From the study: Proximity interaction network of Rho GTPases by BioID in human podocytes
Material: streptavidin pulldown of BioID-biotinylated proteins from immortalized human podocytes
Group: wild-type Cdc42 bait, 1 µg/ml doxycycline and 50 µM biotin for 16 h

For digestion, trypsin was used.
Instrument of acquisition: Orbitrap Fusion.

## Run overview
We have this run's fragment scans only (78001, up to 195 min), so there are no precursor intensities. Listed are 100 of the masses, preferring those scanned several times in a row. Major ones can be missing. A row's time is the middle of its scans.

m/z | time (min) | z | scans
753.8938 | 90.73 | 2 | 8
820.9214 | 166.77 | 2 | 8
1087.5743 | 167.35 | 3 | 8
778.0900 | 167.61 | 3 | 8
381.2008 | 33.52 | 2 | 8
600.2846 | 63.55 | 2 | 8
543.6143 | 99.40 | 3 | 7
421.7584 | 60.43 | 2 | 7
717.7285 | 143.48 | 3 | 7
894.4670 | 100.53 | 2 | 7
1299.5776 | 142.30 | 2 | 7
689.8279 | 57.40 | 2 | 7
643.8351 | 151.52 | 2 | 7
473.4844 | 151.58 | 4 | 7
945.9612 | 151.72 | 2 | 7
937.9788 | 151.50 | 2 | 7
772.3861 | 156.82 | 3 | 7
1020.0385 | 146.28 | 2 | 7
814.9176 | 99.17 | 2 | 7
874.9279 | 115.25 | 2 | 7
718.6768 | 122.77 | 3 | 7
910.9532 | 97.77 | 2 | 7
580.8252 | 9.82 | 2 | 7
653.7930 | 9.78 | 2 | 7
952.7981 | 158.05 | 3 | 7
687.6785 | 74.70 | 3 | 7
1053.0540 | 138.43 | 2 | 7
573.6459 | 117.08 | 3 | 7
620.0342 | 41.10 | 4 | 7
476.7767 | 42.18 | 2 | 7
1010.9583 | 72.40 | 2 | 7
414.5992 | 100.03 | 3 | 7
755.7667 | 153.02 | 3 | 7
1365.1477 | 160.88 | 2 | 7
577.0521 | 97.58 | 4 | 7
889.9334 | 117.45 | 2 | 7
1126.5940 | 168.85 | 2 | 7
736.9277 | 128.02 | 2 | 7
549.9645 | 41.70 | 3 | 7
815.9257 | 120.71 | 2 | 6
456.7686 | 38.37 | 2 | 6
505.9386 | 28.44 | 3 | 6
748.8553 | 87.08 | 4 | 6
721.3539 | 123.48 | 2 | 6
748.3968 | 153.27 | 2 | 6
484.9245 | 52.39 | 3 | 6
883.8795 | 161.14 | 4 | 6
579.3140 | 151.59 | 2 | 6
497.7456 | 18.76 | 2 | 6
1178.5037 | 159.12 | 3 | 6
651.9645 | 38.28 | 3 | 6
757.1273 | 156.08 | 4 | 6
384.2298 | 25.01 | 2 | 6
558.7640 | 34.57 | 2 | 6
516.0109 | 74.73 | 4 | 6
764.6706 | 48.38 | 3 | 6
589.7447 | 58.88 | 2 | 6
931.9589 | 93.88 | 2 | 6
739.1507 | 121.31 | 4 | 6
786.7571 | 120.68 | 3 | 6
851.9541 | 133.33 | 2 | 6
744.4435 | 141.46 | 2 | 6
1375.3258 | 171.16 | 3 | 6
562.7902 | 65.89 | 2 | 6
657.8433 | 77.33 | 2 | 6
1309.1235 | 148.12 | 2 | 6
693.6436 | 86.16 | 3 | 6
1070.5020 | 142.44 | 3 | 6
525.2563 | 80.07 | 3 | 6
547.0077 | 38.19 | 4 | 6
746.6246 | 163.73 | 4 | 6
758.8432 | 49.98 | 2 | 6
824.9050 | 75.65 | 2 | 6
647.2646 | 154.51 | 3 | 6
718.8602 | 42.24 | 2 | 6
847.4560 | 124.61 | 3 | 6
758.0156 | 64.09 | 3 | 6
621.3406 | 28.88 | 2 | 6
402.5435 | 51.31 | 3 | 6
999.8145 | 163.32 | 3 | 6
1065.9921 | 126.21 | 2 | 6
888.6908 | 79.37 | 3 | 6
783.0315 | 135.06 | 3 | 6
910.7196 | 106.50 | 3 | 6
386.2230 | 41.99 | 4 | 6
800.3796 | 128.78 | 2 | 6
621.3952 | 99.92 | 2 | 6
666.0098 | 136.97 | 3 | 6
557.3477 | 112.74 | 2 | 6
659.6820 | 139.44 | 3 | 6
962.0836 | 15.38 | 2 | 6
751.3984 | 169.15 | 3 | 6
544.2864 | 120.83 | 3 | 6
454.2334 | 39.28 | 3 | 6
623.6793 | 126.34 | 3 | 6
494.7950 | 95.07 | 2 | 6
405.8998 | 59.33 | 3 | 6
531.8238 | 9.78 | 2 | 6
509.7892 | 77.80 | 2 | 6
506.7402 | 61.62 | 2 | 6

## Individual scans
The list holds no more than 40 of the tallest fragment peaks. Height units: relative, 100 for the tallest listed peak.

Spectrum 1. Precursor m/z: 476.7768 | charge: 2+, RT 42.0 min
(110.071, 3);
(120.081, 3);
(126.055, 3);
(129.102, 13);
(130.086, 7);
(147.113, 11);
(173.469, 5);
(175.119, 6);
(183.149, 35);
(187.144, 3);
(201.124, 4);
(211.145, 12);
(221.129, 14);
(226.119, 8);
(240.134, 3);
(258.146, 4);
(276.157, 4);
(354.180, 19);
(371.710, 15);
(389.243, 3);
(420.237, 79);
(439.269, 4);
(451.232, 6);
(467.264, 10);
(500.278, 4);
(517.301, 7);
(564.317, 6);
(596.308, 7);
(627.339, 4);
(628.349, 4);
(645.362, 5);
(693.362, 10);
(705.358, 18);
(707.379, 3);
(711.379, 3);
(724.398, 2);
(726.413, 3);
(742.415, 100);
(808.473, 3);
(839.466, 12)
Fragment matches: 742.415 is y6; 420.237 is y7^2+; 183.149 is a2; 354.180 is internal PQQ; 371.710 is y6^2+; 129.102 is y1-H2O; 211.145 is b2; 839.466 is y7; 147.113 is y1; 693.362 is internal PPQQIE; 467.264 is internal PQQI; 226.119 is internal PQ; 517.301 is y4; 596.308 is internal PQQIE; 130.086 is y1-NH3; 564.317 is b5; 451.232 is internal PPQQ; 645.362 is y5; 258.146 is y2-H2O; 276.157 is y2; 500.278 is y4-NH3; 389.243 is y3; 724.398 is y6-H2O
Best candidate: LPPQQIEK [near certain]

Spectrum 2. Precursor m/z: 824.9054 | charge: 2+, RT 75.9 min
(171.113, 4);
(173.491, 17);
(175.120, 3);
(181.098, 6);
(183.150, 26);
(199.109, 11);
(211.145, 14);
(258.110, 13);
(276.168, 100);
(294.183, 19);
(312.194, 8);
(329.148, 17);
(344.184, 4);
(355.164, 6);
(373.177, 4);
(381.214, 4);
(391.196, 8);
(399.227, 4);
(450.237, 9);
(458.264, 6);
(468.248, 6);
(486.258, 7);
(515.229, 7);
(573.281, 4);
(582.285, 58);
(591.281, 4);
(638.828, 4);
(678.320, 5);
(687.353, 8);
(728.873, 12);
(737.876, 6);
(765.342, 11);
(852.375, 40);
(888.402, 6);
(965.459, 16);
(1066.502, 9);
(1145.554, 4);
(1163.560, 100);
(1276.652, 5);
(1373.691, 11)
Fragment matches: 276.168 is y2; 1163.560 is y11; 582.285 is y11^2+; 852.375 is y8; 183.150 is internal PL-CO; 294.183 is internal TPL-H2O; 965.459 is y9; 211.145 is internal PL; 258.110 is b3-H2O; 728.873 is y14-H2O^2+; 199.109 is internal TP; 765.342 is y7; 1373.691 is y13; 1066.502 is y10; 687.353 is y13^2+; 312.194 is internal TPL; 391.196 is y3; 486.258 is b5; 468.248 is b5-H2O; 458.264 is a5; 355.164 is b4-H2O; 181.098 is internal TP-H2O; 737.876 is y14^2+; 1276.652 is y12; 1145.554 is y11-H2O; 399.227 is internal STPL; 573.281 is y11-H2O^2+; 171.113 is internal TP-CO; 591.281 is y5; 373.177 is b4; 638.828 is y12^2+; 175.120 is y1
Best candidate: SSTPLPTISSSAEN[+0.9840]TR [near certain]

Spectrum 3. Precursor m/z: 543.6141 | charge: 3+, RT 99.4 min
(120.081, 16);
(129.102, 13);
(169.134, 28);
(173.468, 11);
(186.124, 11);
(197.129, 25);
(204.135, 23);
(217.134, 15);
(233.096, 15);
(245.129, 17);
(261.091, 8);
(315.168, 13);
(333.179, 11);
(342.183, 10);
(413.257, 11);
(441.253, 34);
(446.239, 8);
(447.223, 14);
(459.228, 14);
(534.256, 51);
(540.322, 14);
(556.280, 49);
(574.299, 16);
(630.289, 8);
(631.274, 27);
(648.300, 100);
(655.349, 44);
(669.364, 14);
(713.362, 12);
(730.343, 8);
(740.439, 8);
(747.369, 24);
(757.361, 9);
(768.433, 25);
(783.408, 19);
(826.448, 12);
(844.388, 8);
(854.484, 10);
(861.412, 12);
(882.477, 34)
Fragment matches: 648.300 is y6; 534.256 is y5; 556.280 is internal PPFVD; 655.349 is b6; 882.477 is b8; 441.253 is b4; 169.134 is a2; 631.274 is y6-NH3; 768.433 is b7; 197.129 is b2; 747.369 is y7; 204.135 is y2; 245.129 is internal PF; 120.081 is imm F; 217.134 is internal PF-CO; 540.322 is b5; 669.364 is internal PPFVDL; 459.228 is internal PFVD; 447.223 is y4; 129.102 is y1-H2O; 315.168 is y3-H2O; 861.412 is y8; 186.124 is y2-H2O; 333.179 is y3; 413.257 is a4; 854.484 is a8; 342.183 is internal PPF; 630.289 is y6-H2O; 740.439 is a7; 844.388 is y8-NH3; 730.343 is y7-NH3
Best candidate: VPPFVDLNVNSNEGK [near certain]

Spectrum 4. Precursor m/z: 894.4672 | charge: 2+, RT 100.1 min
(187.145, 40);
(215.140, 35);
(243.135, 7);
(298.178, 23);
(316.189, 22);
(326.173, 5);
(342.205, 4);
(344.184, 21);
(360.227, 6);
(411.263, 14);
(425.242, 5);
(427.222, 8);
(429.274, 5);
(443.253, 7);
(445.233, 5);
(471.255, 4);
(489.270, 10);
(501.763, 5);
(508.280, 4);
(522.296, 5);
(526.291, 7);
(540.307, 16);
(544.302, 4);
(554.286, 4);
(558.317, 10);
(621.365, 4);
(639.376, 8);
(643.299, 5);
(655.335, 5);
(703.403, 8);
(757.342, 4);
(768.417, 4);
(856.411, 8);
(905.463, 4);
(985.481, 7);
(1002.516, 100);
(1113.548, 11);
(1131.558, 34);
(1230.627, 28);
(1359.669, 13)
Fragment matches: 1002.516 is y9; 187.145 is a2; 215.140 is b2; 1131.558 is y10; 1230.627 is y11; 298.178 is b3-H2O; 316.189 is b3; 344.184 is internal TLE; 540.307 is b5-H2O; 411.263 is b4-H2O; 1359.669 is y12; 1113.548 is y10-H2O; 489.270 is y4; 558.317 is b5; 639.376 is b6-H2O; 703.403 is y6; 443.253 is internal TLEV; 985.481 is y9-NH3; 243.135 is internal LE; 360.227 is y3; 429.274 is b4; 326.173 is internal VEP; 501.763 is y9^2+; 643.299 is internal PSDTIE; 905.463 is y8; 471.255 is y4-H2O; 768.417 is b7-H2O; 342.205 is internal LEV
Best candidate: TITLEVEPSDTIENVK [near certain]

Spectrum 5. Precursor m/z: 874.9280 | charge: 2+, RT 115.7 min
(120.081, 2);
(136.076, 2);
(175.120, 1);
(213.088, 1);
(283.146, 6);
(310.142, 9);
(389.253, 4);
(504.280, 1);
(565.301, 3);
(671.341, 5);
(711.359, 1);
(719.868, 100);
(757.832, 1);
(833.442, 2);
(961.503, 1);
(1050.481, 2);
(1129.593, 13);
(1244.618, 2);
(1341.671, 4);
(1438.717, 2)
Fragment matches: 719.868 is y13^2+; 1129.593 is y10; 310.142 is internal PPD; 283.146 is a2; 671.341 is y12^2+; 1341.671 is y12; 389.253 is y3; 565.301 is y10^2+; 136.076 is imm Y; 833.442 is y7; 1438.717 is y13; 120.081 is imm F; 1244.618 is y11; 175.120 is y1; 961.503 is y8; 711.359 is y13-NH3^2+; 213.088 is internal PD; 504.280 is y4
Best candidate: FYPPDPAQLSEDITR [near certain]

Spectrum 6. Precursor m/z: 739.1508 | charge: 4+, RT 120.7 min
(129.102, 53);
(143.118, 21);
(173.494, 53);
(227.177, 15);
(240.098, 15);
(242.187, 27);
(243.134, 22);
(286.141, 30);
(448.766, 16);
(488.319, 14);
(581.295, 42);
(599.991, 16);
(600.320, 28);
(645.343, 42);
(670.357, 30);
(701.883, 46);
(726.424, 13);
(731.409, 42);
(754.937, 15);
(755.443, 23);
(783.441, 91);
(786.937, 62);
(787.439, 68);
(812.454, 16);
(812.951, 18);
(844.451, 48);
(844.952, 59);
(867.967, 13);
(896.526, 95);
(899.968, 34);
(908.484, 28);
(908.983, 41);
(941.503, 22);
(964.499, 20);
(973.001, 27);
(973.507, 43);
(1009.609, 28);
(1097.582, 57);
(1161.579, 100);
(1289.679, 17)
Fragment matches: 1161.579 is y10; 896.526 is b9; 783.441 is b8; 787.439 is y14^2+ iso1; 786.937 is y14^2+; 844.952 is y15^2+ iso1; 1097.582 is y10-CH4SO; 844.451 is y15^2+; 701.883 is y12^2+; 973.507 is y17^2+ iso1; 645.343 is y11^2+; 731.409 is y7; 581.295 is y10^2+; 908.983 is y16^2+ iso1; 899.968 is y16-NH3^2+; 286.141 is b3; 670.357 is b7; 1009.609 is b10; 908.484 is y16^2+; 242.187 is internal IK; 973.001 is y17^2+; 755.443 is a8; 243.134 is internal LE; 143.118 is a2; 812.951 is y15-CH4SO^2+ iso1; 1289.679 is y11; 448.766 is b9^2+; 812.454 is y15-CH4SO^2+; 754.937 is y14-CH4SO^2+; 227.177 is internal LL; 488.319 is y4
Best candidate: GIDKQGALLLEQDGIIKPWM[+15.9949]GGEISLR [near certain]

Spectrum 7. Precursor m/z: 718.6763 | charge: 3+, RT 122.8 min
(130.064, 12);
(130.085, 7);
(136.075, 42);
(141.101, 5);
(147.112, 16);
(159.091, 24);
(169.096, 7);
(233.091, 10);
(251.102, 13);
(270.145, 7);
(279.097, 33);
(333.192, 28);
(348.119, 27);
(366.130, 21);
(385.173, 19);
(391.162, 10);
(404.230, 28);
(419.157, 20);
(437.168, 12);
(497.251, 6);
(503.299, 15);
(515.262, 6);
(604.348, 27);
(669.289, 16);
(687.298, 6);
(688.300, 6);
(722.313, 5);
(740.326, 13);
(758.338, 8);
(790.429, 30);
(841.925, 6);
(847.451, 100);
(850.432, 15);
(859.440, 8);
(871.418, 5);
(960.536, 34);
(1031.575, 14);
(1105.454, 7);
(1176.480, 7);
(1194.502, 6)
Fragment matches: 847.451 is y7; 136.075 is imm Y; 960.536 is y8; 279.097 is b2; 790.429 is y6; 404.230 is y3; 333.192 is y2; 604.348 is y5; 348.119 is b3-H2O; 159.091 is imm W; 366.130 is b3; 419.157 is b4-H2O; 385.173 is internal PATD; 147.112 is y1; 850.432 is y17-H2O^2+; 503.299 is y4; 1031.575 is y9; 251.102 is a2; 437.168 is b4; 859.440 is y17^2+; 1176.480 is b13-H2O; 1105.454 is b12-H2O; 270.145 is internal PAT; 130.085 is y1-NH3; 169.096 is internal AP; 1194.502 is b13; 688.300 is b7-H2O; 141.101 is internal AP-CO
Best candidate: YDSAPATDGSGTALGWTVAWK [near certain]

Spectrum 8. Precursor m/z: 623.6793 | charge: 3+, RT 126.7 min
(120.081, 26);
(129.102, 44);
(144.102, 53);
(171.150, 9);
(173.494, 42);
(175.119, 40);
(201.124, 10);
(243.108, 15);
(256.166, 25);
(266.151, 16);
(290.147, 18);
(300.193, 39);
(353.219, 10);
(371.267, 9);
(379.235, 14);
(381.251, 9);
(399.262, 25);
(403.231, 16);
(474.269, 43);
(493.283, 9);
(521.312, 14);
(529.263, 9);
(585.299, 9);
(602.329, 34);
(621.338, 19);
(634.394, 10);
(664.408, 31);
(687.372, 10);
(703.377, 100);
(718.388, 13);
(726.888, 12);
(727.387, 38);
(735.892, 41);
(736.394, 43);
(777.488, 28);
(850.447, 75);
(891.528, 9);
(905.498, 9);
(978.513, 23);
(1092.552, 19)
Fragment matches: 703.377 is y6; 850.447 is y7; 474.269 is y4; 736.394 is y13^2+ iso1; 735.892 is y13^2+; 175.119 is y1; 300.193 is b2; 727.387 is y13-NH3^2+; 602.329 is y5; 664.408 is b6; 777.488 is b7; 120.081 is imm F; 399.262 is b3; 978.513 is y8; 1092.552 is y9; 621.338 is internal PPAINQ; 290.147 is y2; 266.151 is internal PPA; 403.231 is y3; 243.108 is internal NQ; 379.235 is internal PPAI; 726.888 is y13-H2O^2+; 687.372 is y12^2+; 381.251 is b3-H2O; 493.283 is internal PPAIN; 891.528 is b8; 585.299 is y5-NH3; 371.267 is a3
Best candidate: LK[+58.0055]VPPAINQFTQALDR [likely]

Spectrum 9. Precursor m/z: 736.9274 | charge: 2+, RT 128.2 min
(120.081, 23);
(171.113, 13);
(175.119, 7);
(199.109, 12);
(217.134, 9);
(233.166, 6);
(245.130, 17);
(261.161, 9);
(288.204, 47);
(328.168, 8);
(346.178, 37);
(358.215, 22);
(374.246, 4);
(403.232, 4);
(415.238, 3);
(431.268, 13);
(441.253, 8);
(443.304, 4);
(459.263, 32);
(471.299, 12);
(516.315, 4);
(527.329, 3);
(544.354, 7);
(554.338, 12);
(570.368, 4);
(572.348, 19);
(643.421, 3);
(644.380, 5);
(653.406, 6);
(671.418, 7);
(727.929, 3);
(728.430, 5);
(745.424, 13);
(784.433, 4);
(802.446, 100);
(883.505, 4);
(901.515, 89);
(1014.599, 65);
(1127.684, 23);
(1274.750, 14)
Fragment matches: 802.446 is y7; 901.515 is y8; 1014.599 is y9; 288.204 is y2; 346.178 is b3; 459.263 is b4; 120.081 is imm F; 1127.684 is y10; 358.215 is internal PFL; 572.348 is b5; 245.130 is internal PF; 1274.750 is y11; 431.268 is a4; 745.424 is y6; 171.113 is a2; 471.299 is internal PFLL; 199.109 is b2; 554.338 is b5-H2O; 261.161 is internal FL; 217.134 is internal PF-CO; 328.168 is b3-H2O; 441.253 is b4-H2O; 544.354 is a5; 175.119 is y1; 671.418 is b6; 233.166 is internal FL-CO; 653.406 is b6-H2O; 644.380 is y5; 728.430 is p-H2O^2+ iso1; 374.246 is internal FLL; 784.433 is y7-H2O; 570.368 is internal PFLLV; 883.505 is y8-H2O; 403.232 is y3; 516.315 is y4; 643.421 is a6; 727.929 is p-H2O^2+
Best candidate: TPFLLVGTQIDLR [near certain]

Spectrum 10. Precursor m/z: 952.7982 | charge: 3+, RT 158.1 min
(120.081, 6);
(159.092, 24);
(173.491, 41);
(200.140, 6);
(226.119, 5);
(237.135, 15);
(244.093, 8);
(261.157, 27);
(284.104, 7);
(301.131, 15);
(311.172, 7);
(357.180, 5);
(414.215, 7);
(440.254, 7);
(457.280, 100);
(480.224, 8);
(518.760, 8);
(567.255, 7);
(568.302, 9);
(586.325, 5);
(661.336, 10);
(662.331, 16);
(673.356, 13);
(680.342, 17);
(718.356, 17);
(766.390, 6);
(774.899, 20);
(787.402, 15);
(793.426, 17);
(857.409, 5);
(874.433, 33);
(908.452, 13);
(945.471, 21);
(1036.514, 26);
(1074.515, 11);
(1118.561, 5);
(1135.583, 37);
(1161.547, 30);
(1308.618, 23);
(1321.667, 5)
Fragment matches: 457.280 is y4; 1135.583 is b10; 874.433 is y8; 1161.547 is y11; 261.157 is y2; 1036.514 is b9; 159.092 is imm W; 1308.618 is y12; 945.471 is y9; 774.899 is b13^2+; 718.356 is b12^2+; 680.342 is b6; 793.426 is b7; 662.331 is b6-H2O; 237.135 is b2; 301.131 is internal WN; 787.402 is y7; 908.452 is b8; 673.356 is y6; 1074.515 is y10; 661.336 is b11^2+; 518.760 is b9^2+; 480.224 is b4; 244.093 is internal NE; 567.255 is b5; 414.215 is internal QVW; 311.172 is internal PVN; 440.254 is y4-NH3; 766.390 is b13-NH3^2+; 120.081 is imm F; 357.180 is internal LDQ; 1118.561 is b10-NH3; 586.325 is y5; 857.409 is y8-NH3; 1321.667 is b11
Best candidate: VHNESILDQVWNIFSEASNSEPVNK [near certain]

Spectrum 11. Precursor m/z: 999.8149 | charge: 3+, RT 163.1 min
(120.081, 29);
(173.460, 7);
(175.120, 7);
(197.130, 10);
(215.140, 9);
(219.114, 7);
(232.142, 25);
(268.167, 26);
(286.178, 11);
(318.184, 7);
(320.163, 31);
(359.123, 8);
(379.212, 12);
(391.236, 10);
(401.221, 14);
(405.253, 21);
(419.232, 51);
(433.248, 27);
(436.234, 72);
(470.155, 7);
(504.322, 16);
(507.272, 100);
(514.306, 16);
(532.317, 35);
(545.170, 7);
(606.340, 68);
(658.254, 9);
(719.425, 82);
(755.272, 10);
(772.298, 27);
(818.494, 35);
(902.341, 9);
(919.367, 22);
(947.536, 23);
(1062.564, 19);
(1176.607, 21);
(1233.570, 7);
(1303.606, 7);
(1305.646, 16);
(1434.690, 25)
Fragment matches: 507.272 is y5; 719.425 is y7; 436.234 is y4; 606.340 is y6; 419.232 is internal TAFV; 818.494 is y8; 532.317 is b5; 320.163 is internal TAF; 120.081 is imm F; 433.248 is b4; 268.167 is b3-H2O; 232.142 is y2; 1434.690 is y13; 947.536 is y9; 405.253 is a4; 1176.607 is y11; 1062.564 is y10; 514.306 is b5-H2O; 1305.646 is y12; 504.322 is a5; 379.212 is y3; 286.178 is b3; 197.130 is b2-H2O; 658.254 is internal PNDGC[+58.0055]L; 215.140 is b2; 359.123 is internal END; 545.170 is internal PNDGC[+58.0055]; 219.114 is internal AF; 318.184 is internal AFV; 1303.606 is b12; 175.120 is y1; 1233.570 is y22^2+
Best candidate: ITAFVPNDGC[+58.0055]LNFIEENDEVLVAGFGR [near certain]

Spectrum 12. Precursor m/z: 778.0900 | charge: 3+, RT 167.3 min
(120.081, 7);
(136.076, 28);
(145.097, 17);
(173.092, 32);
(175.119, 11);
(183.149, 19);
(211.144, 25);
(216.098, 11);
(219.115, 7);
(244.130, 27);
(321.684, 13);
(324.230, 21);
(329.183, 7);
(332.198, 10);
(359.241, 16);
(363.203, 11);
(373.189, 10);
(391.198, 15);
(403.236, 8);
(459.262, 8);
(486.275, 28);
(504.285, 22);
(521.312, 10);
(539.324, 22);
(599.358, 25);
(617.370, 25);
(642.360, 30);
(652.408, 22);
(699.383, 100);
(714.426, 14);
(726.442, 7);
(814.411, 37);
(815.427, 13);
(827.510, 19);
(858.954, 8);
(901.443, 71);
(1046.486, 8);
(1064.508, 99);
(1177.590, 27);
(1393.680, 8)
Fragment matches: 699.383 is y7; 1064.508 is y10; 901.443 is y9; 814.411 is y8; 173.092 is b2; 642.360 is y6; 486.275 is b5-H2O; 136.076 is imm Y; 244.130 is b3; 1177.590 is y11; 211.144 is internal LP; 599.358 is b6-H2O; 617.370 is b6; 539.324 is internal PILSQ; 504.285 is b5; 652.408 is internal PILSQI; 324.230 is internal LLP; 827.510 is b8; 183.149 is internal LP-CO; 145.097 is a2; 359.241 is y3; 391.198 is b4; 714.426 is b7; 321.684 is y6^2+; 175.119 is y1; 216.098 is internal SQ; 363.203 is a4; 332.198 is internal AFL; 373.189 is b4-H2O; 403.236 is internal AAFL; 1046.486 is y10-H2O; 120.081 is imm F; 329.183 is internal LSQ; 219.115 is internal AF
Best candidate: TAAFLLPILSQIYSDGPGEALR [near certain]

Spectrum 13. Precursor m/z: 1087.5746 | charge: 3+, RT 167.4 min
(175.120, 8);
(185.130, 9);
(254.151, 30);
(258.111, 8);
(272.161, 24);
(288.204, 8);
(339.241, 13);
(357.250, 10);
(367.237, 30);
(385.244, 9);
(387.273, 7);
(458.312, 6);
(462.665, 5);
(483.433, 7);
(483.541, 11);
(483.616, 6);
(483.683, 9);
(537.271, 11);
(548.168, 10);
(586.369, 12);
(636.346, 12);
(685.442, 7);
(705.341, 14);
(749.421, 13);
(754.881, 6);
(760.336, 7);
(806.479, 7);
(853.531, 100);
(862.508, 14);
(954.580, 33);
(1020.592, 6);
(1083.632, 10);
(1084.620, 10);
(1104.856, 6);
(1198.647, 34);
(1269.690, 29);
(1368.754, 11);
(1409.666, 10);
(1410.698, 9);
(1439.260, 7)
Fragment matches: 853.531 is y8; 1198.647 is y11; 954.580 is y9; 254.151 is b3-H2O; 367.237 is b4-H2O; 1269.690 is y12; 272.161 is b3; 586.369 is y5; 537.271 is internal PPNID; 1368.754 is y13; 548.168 is internal C[+58.0055]EQE; 1083.632 is y10; 357.250 is a4; 385.244 is b4; 185.130 is b2; 258.111 is internal EQ; 175.120 is y1; 288.204 is y2; 806.479 is b8; 685.442 is y6; 387.273 is y3; 458.312 is y4
Best candidate: ALSIPPNIDVLLC[+58.0055]EQEVVADETPAVQAVLR [near certain]

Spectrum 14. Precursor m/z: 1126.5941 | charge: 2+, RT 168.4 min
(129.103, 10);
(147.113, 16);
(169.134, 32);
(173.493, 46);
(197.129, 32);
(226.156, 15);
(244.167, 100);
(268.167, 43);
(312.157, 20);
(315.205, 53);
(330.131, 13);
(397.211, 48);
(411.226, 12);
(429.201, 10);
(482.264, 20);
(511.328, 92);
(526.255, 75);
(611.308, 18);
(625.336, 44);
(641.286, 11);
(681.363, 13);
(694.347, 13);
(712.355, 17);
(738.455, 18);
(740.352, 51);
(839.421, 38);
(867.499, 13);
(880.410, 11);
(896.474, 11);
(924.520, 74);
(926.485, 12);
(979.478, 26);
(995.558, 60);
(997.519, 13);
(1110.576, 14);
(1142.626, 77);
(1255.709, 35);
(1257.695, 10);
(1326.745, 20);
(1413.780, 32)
Fragment matches: 244.167 is y2; 511.328 is y5; 1142.626 is y11; 526.255 is internal PVAEE; 924.520 is y9; 995.558 is y10; 315.205 is y3; 740.352 is b7; 397.211 is internal PVAE; 268.167 is internal PVA; 839.421 is b8; 1255.709 is y12; 1413.780 is y14; 197.129 is internal VP; 169.134 is internal VP-CO; 979.478 is b10-H2O; 482.264 is b5; 312.157 is b3; 1326.745 is y13; 611.308 is b6; 738.455 is y7; 712.355 is a7; 147.113 is y1; 226.156 is y2-H2O; 1110.576 is b11; 330.131 is internal AEE; 867.499 is y8; 411.226 is b4; 129.103 is y1-H2O; 429.201 is internal VAEE
Best candidate: DVPVAEEVSALFAGELNPVAPK [near certain]

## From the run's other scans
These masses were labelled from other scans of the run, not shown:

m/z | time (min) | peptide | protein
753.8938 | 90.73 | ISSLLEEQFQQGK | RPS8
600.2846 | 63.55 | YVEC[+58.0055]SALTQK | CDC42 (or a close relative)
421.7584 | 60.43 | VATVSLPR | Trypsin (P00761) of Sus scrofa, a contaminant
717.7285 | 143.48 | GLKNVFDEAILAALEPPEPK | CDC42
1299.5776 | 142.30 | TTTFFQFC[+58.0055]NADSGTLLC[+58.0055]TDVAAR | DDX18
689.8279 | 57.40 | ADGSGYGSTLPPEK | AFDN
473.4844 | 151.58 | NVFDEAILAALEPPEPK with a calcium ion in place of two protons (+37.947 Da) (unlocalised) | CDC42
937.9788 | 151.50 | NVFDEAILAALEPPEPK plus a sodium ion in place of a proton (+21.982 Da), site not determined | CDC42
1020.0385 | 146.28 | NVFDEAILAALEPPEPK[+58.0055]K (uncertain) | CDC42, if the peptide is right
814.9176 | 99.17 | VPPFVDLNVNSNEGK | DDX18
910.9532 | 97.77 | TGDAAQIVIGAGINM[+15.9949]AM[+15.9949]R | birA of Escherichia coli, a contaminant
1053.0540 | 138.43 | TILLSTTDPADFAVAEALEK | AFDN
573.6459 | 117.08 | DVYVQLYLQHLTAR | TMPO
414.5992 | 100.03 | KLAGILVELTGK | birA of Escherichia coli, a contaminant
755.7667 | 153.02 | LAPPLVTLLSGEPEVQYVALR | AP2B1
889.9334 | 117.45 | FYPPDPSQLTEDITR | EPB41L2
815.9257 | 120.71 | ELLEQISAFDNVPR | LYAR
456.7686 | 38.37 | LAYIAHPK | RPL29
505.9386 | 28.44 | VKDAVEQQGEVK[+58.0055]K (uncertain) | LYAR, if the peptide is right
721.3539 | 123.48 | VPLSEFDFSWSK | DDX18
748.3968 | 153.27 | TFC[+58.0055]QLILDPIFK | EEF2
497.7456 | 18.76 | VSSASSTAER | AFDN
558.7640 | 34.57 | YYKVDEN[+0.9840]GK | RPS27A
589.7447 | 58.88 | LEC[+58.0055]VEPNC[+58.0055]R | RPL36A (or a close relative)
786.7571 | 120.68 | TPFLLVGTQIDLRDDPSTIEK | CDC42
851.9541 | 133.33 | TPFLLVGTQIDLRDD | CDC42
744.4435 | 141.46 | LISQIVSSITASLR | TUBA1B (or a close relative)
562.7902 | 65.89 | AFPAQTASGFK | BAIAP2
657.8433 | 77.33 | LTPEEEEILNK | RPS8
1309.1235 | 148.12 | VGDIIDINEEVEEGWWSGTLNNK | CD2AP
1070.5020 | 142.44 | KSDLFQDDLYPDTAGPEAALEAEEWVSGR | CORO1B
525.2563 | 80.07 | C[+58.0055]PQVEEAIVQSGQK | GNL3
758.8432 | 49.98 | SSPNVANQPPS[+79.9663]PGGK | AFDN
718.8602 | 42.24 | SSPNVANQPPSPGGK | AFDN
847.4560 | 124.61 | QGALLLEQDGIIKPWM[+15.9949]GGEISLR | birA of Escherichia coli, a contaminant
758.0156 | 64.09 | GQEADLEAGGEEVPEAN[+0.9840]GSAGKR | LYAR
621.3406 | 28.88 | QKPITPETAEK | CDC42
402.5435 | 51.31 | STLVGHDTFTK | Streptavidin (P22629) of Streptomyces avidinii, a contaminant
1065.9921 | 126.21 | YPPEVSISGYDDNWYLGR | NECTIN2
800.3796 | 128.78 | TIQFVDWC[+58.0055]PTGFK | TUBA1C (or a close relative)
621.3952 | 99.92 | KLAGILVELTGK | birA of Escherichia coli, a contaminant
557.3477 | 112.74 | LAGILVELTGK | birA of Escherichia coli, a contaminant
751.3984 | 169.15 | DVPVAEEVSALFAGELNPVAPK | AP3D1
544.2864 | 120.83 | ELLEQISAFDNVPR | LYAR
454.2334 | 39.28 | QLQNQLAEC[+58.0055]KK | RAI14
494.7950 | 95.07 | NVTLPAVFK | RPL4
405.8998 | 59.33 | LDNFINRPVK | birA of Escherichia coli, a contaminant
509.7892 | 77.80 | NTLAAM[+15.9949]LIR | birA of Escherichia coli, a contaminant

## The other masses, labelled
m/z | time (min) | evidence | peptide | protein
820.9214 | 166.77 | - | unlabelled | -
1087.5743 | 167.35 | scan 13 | ALSIPPNIDVLLC[+58.0055]EQEVVADETPAVQAVLR | ABCF1
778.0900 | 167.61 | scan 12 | TAAFLLPILSQIYSDGPGEALR | DDX3X
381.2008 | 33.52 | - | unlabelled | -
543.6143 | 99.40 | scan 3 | VPPFVDLNVNSNEGK | DDX18
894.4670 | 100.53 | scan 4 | TITLEVEPSDTIENVK | RPS27A (or a close relative)
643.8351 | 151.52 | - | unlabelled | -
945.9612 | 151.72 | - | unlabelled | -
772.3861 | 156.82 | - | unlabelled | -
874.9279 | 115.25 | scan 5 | FYPPDPAQLSEDITR | EPB41L3
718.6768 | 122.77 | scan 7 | YDSAPATDGSGTALGWTVAWK | Streptavidin (P22629) of Streptomyces avidinii, a contaminant
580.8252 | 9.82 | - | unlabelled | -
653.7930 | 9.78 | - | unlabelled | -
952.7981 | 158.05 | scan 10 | VHNESILDQVWNIFSEASNSEPVNK | LYAR
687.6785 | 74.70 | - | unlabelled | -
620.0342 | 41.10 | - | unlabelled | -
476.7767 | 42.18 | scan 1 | LPPQQIEK | CAPZB
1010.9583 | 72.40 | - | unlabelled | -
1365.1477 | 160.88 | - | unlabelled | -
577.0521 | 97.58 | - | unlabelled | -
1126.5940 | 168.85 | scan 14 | DVPVAEEVSALFAGELNPVAPK | AP3D1
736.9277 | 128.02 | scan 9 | TPFLLVGTQIDLR | CDC42
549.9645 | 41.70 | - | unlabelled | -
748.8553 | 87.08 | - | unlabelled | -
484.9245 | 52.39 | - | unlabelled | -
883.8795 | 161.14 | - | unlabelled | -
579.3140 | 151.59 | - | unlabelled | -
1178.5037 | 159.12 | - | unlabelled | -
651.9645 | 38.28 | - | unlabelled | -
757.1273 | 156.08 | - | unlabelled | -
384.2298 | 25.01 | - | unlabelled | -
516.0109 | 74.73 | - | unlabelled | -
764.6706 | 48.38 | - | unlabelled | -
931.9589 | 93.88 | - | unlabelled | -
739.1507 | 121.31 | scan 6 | GIDKQGALLLEQDGIIKPWM[+15.9949]GGEISLR | birA of Escherichia coli, a contaminant
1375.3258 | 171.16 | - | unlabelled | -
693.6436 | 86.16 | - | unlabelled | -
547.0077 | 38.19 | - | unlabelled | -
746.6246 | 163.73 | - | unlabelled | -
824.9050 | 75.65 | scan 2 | SSTPLPTISSSAEN[+0.9840]TR | TMPO
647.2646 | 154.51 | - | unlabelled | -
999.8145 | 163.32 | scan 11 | ITAFVPNDGC[+58.0055]LNFIEENDEVLVAGFGR | RPS23
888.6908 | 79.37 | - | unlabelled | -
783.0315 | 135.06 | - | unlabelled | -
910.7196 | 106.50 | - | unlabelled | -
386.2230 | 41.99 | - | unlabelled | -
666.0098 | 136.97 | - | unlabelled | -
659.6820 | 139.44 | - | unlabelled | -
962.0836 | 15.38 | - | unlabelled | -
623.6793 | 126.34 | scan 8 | LK[+58.0055]VPPAINQFTQALDR (uncertain) | RPL7A, if the peptide is right
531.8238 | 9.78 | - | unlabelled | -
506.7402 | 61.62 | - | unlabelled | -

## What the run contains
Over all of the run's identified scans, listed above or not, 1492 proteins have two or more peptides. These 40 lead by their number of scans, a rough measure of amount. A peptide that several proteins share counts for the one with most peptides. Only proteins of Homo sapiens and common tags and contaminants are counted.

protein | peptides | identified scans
Bifunctional ligase/repressor BirA (birA, P06709, Escherichia coli), a common contaminant | 56 | 609
Filamin-A (FLNA, P21333) | 152 | 457
Streptavidin (P22629, Streptomyces avidinii), a common contaminant | 28 | 377
Cell growth-regulating nucleolar protein (LYAR, Q9NX58) | 71 | 363
Neuroblast differentiation-associated protein AHNAK (AHNAK, Q09666) | 183 | 315
Afadin (AFDN, P55196) | 105 | 305
Lamina-associated polypeptide 2, isoforms beta/gamma (TMPO, P42167) | 58 | 297
Cell division control protein 42 homolog (CDC42, P60953) | 31 | 264
Large ribosomal subunit protein uL4 (RPL4, P36578) | 65 | 252
AP-3 complex subunit delta-1 (AP3D1, O14617) | 66 | 244
Talin-1 (TLN1, Q9Y490) | 108 | 240
Band 4.1-like protein 2 (EPB41L2, O43491) | 75 | 236
ATP-dependent RNA helicase DDX18 (DDX18, Q9NVP1) | 51 | 228
CD2-associated protein (CD2AP, Q9Y5K6) | 58 | 226
Tight junction protein 1 (TJP1, Q07157) | 92 | 207
Nucleolar protein 56 (NOP56, O00567) | 60 | 195
Band 4.1-like protein 3 (EPB41L3, Q9Y2J2) | 60 | 195
Ankycorbin (RAI14, Q9P0K7) | 77 | 178
Eukaryotic translation initiation factor 5B (EIF5B, O60841) | 69 | 166
Tubulin alpha-1B chain (TUBA1B, P68363) (or a close relative) | 31 | 150
Myosin phosphatase Rho-interacting protein (MPRIP, Q6WCQ1) | 65 | 145
Small ribosomal subunit protein eS8 (RPS8, P62241) | 33 | 143
Extended synaptotagmin-1 (ESYT1, Q9BSJ8) | 50 | 134
Serine/threonine-protein kinase MRCK beta (CDC42BPB, Q9Y5S2) | 72 | 127
Tubulin beta chain (TUBB, P07437) | 30 | 121
Guanine nucleotide-binding protein-like 3 (GNL3, Q9BVP2) | 41 | 119
Tight junction protein 2 (TJP2, Q9UDY2) | 51 | 118
Protein LYRIC (MTDH, Q86UE4) | 38 | 117
Septin-9 (SEPTIN9, Q9UHD8) | 48 | 116
Cell surface glycoprotein MUC18 (MCAM, P43121) | 34 | 114
AP-2 complex subunit beta (AP2B1, P63010) | 49 | 110
Treacle protein (TCOF1, Q13428) | 55 | 109
Kinectin (KTN1, Q86UP2) | 65 | 106
Catenin delta-1 (CTNND1, O60716) | 49 | 106
Vimentin (VIM, P08670) | 42 | 106
Keratin, type I cytoskeletal 10 (KRT10, P13645), a common contaminant | 34 | 106
Torsin-1A-interacting protein 1 (TOR1AIP1, Q5JTV8) | 35 | 104
Zinc finger CCCH-type antiviral protein 1 (ZC3HAV1, Q7Z2W4) | 47 | 103
Keratin, type II cytoskeletal 1 (KRT1, P04264), a common contaminant | 42 | 102
Large ribosomal subunit protein eL8 (RPL7A, P62424) | 31 | 100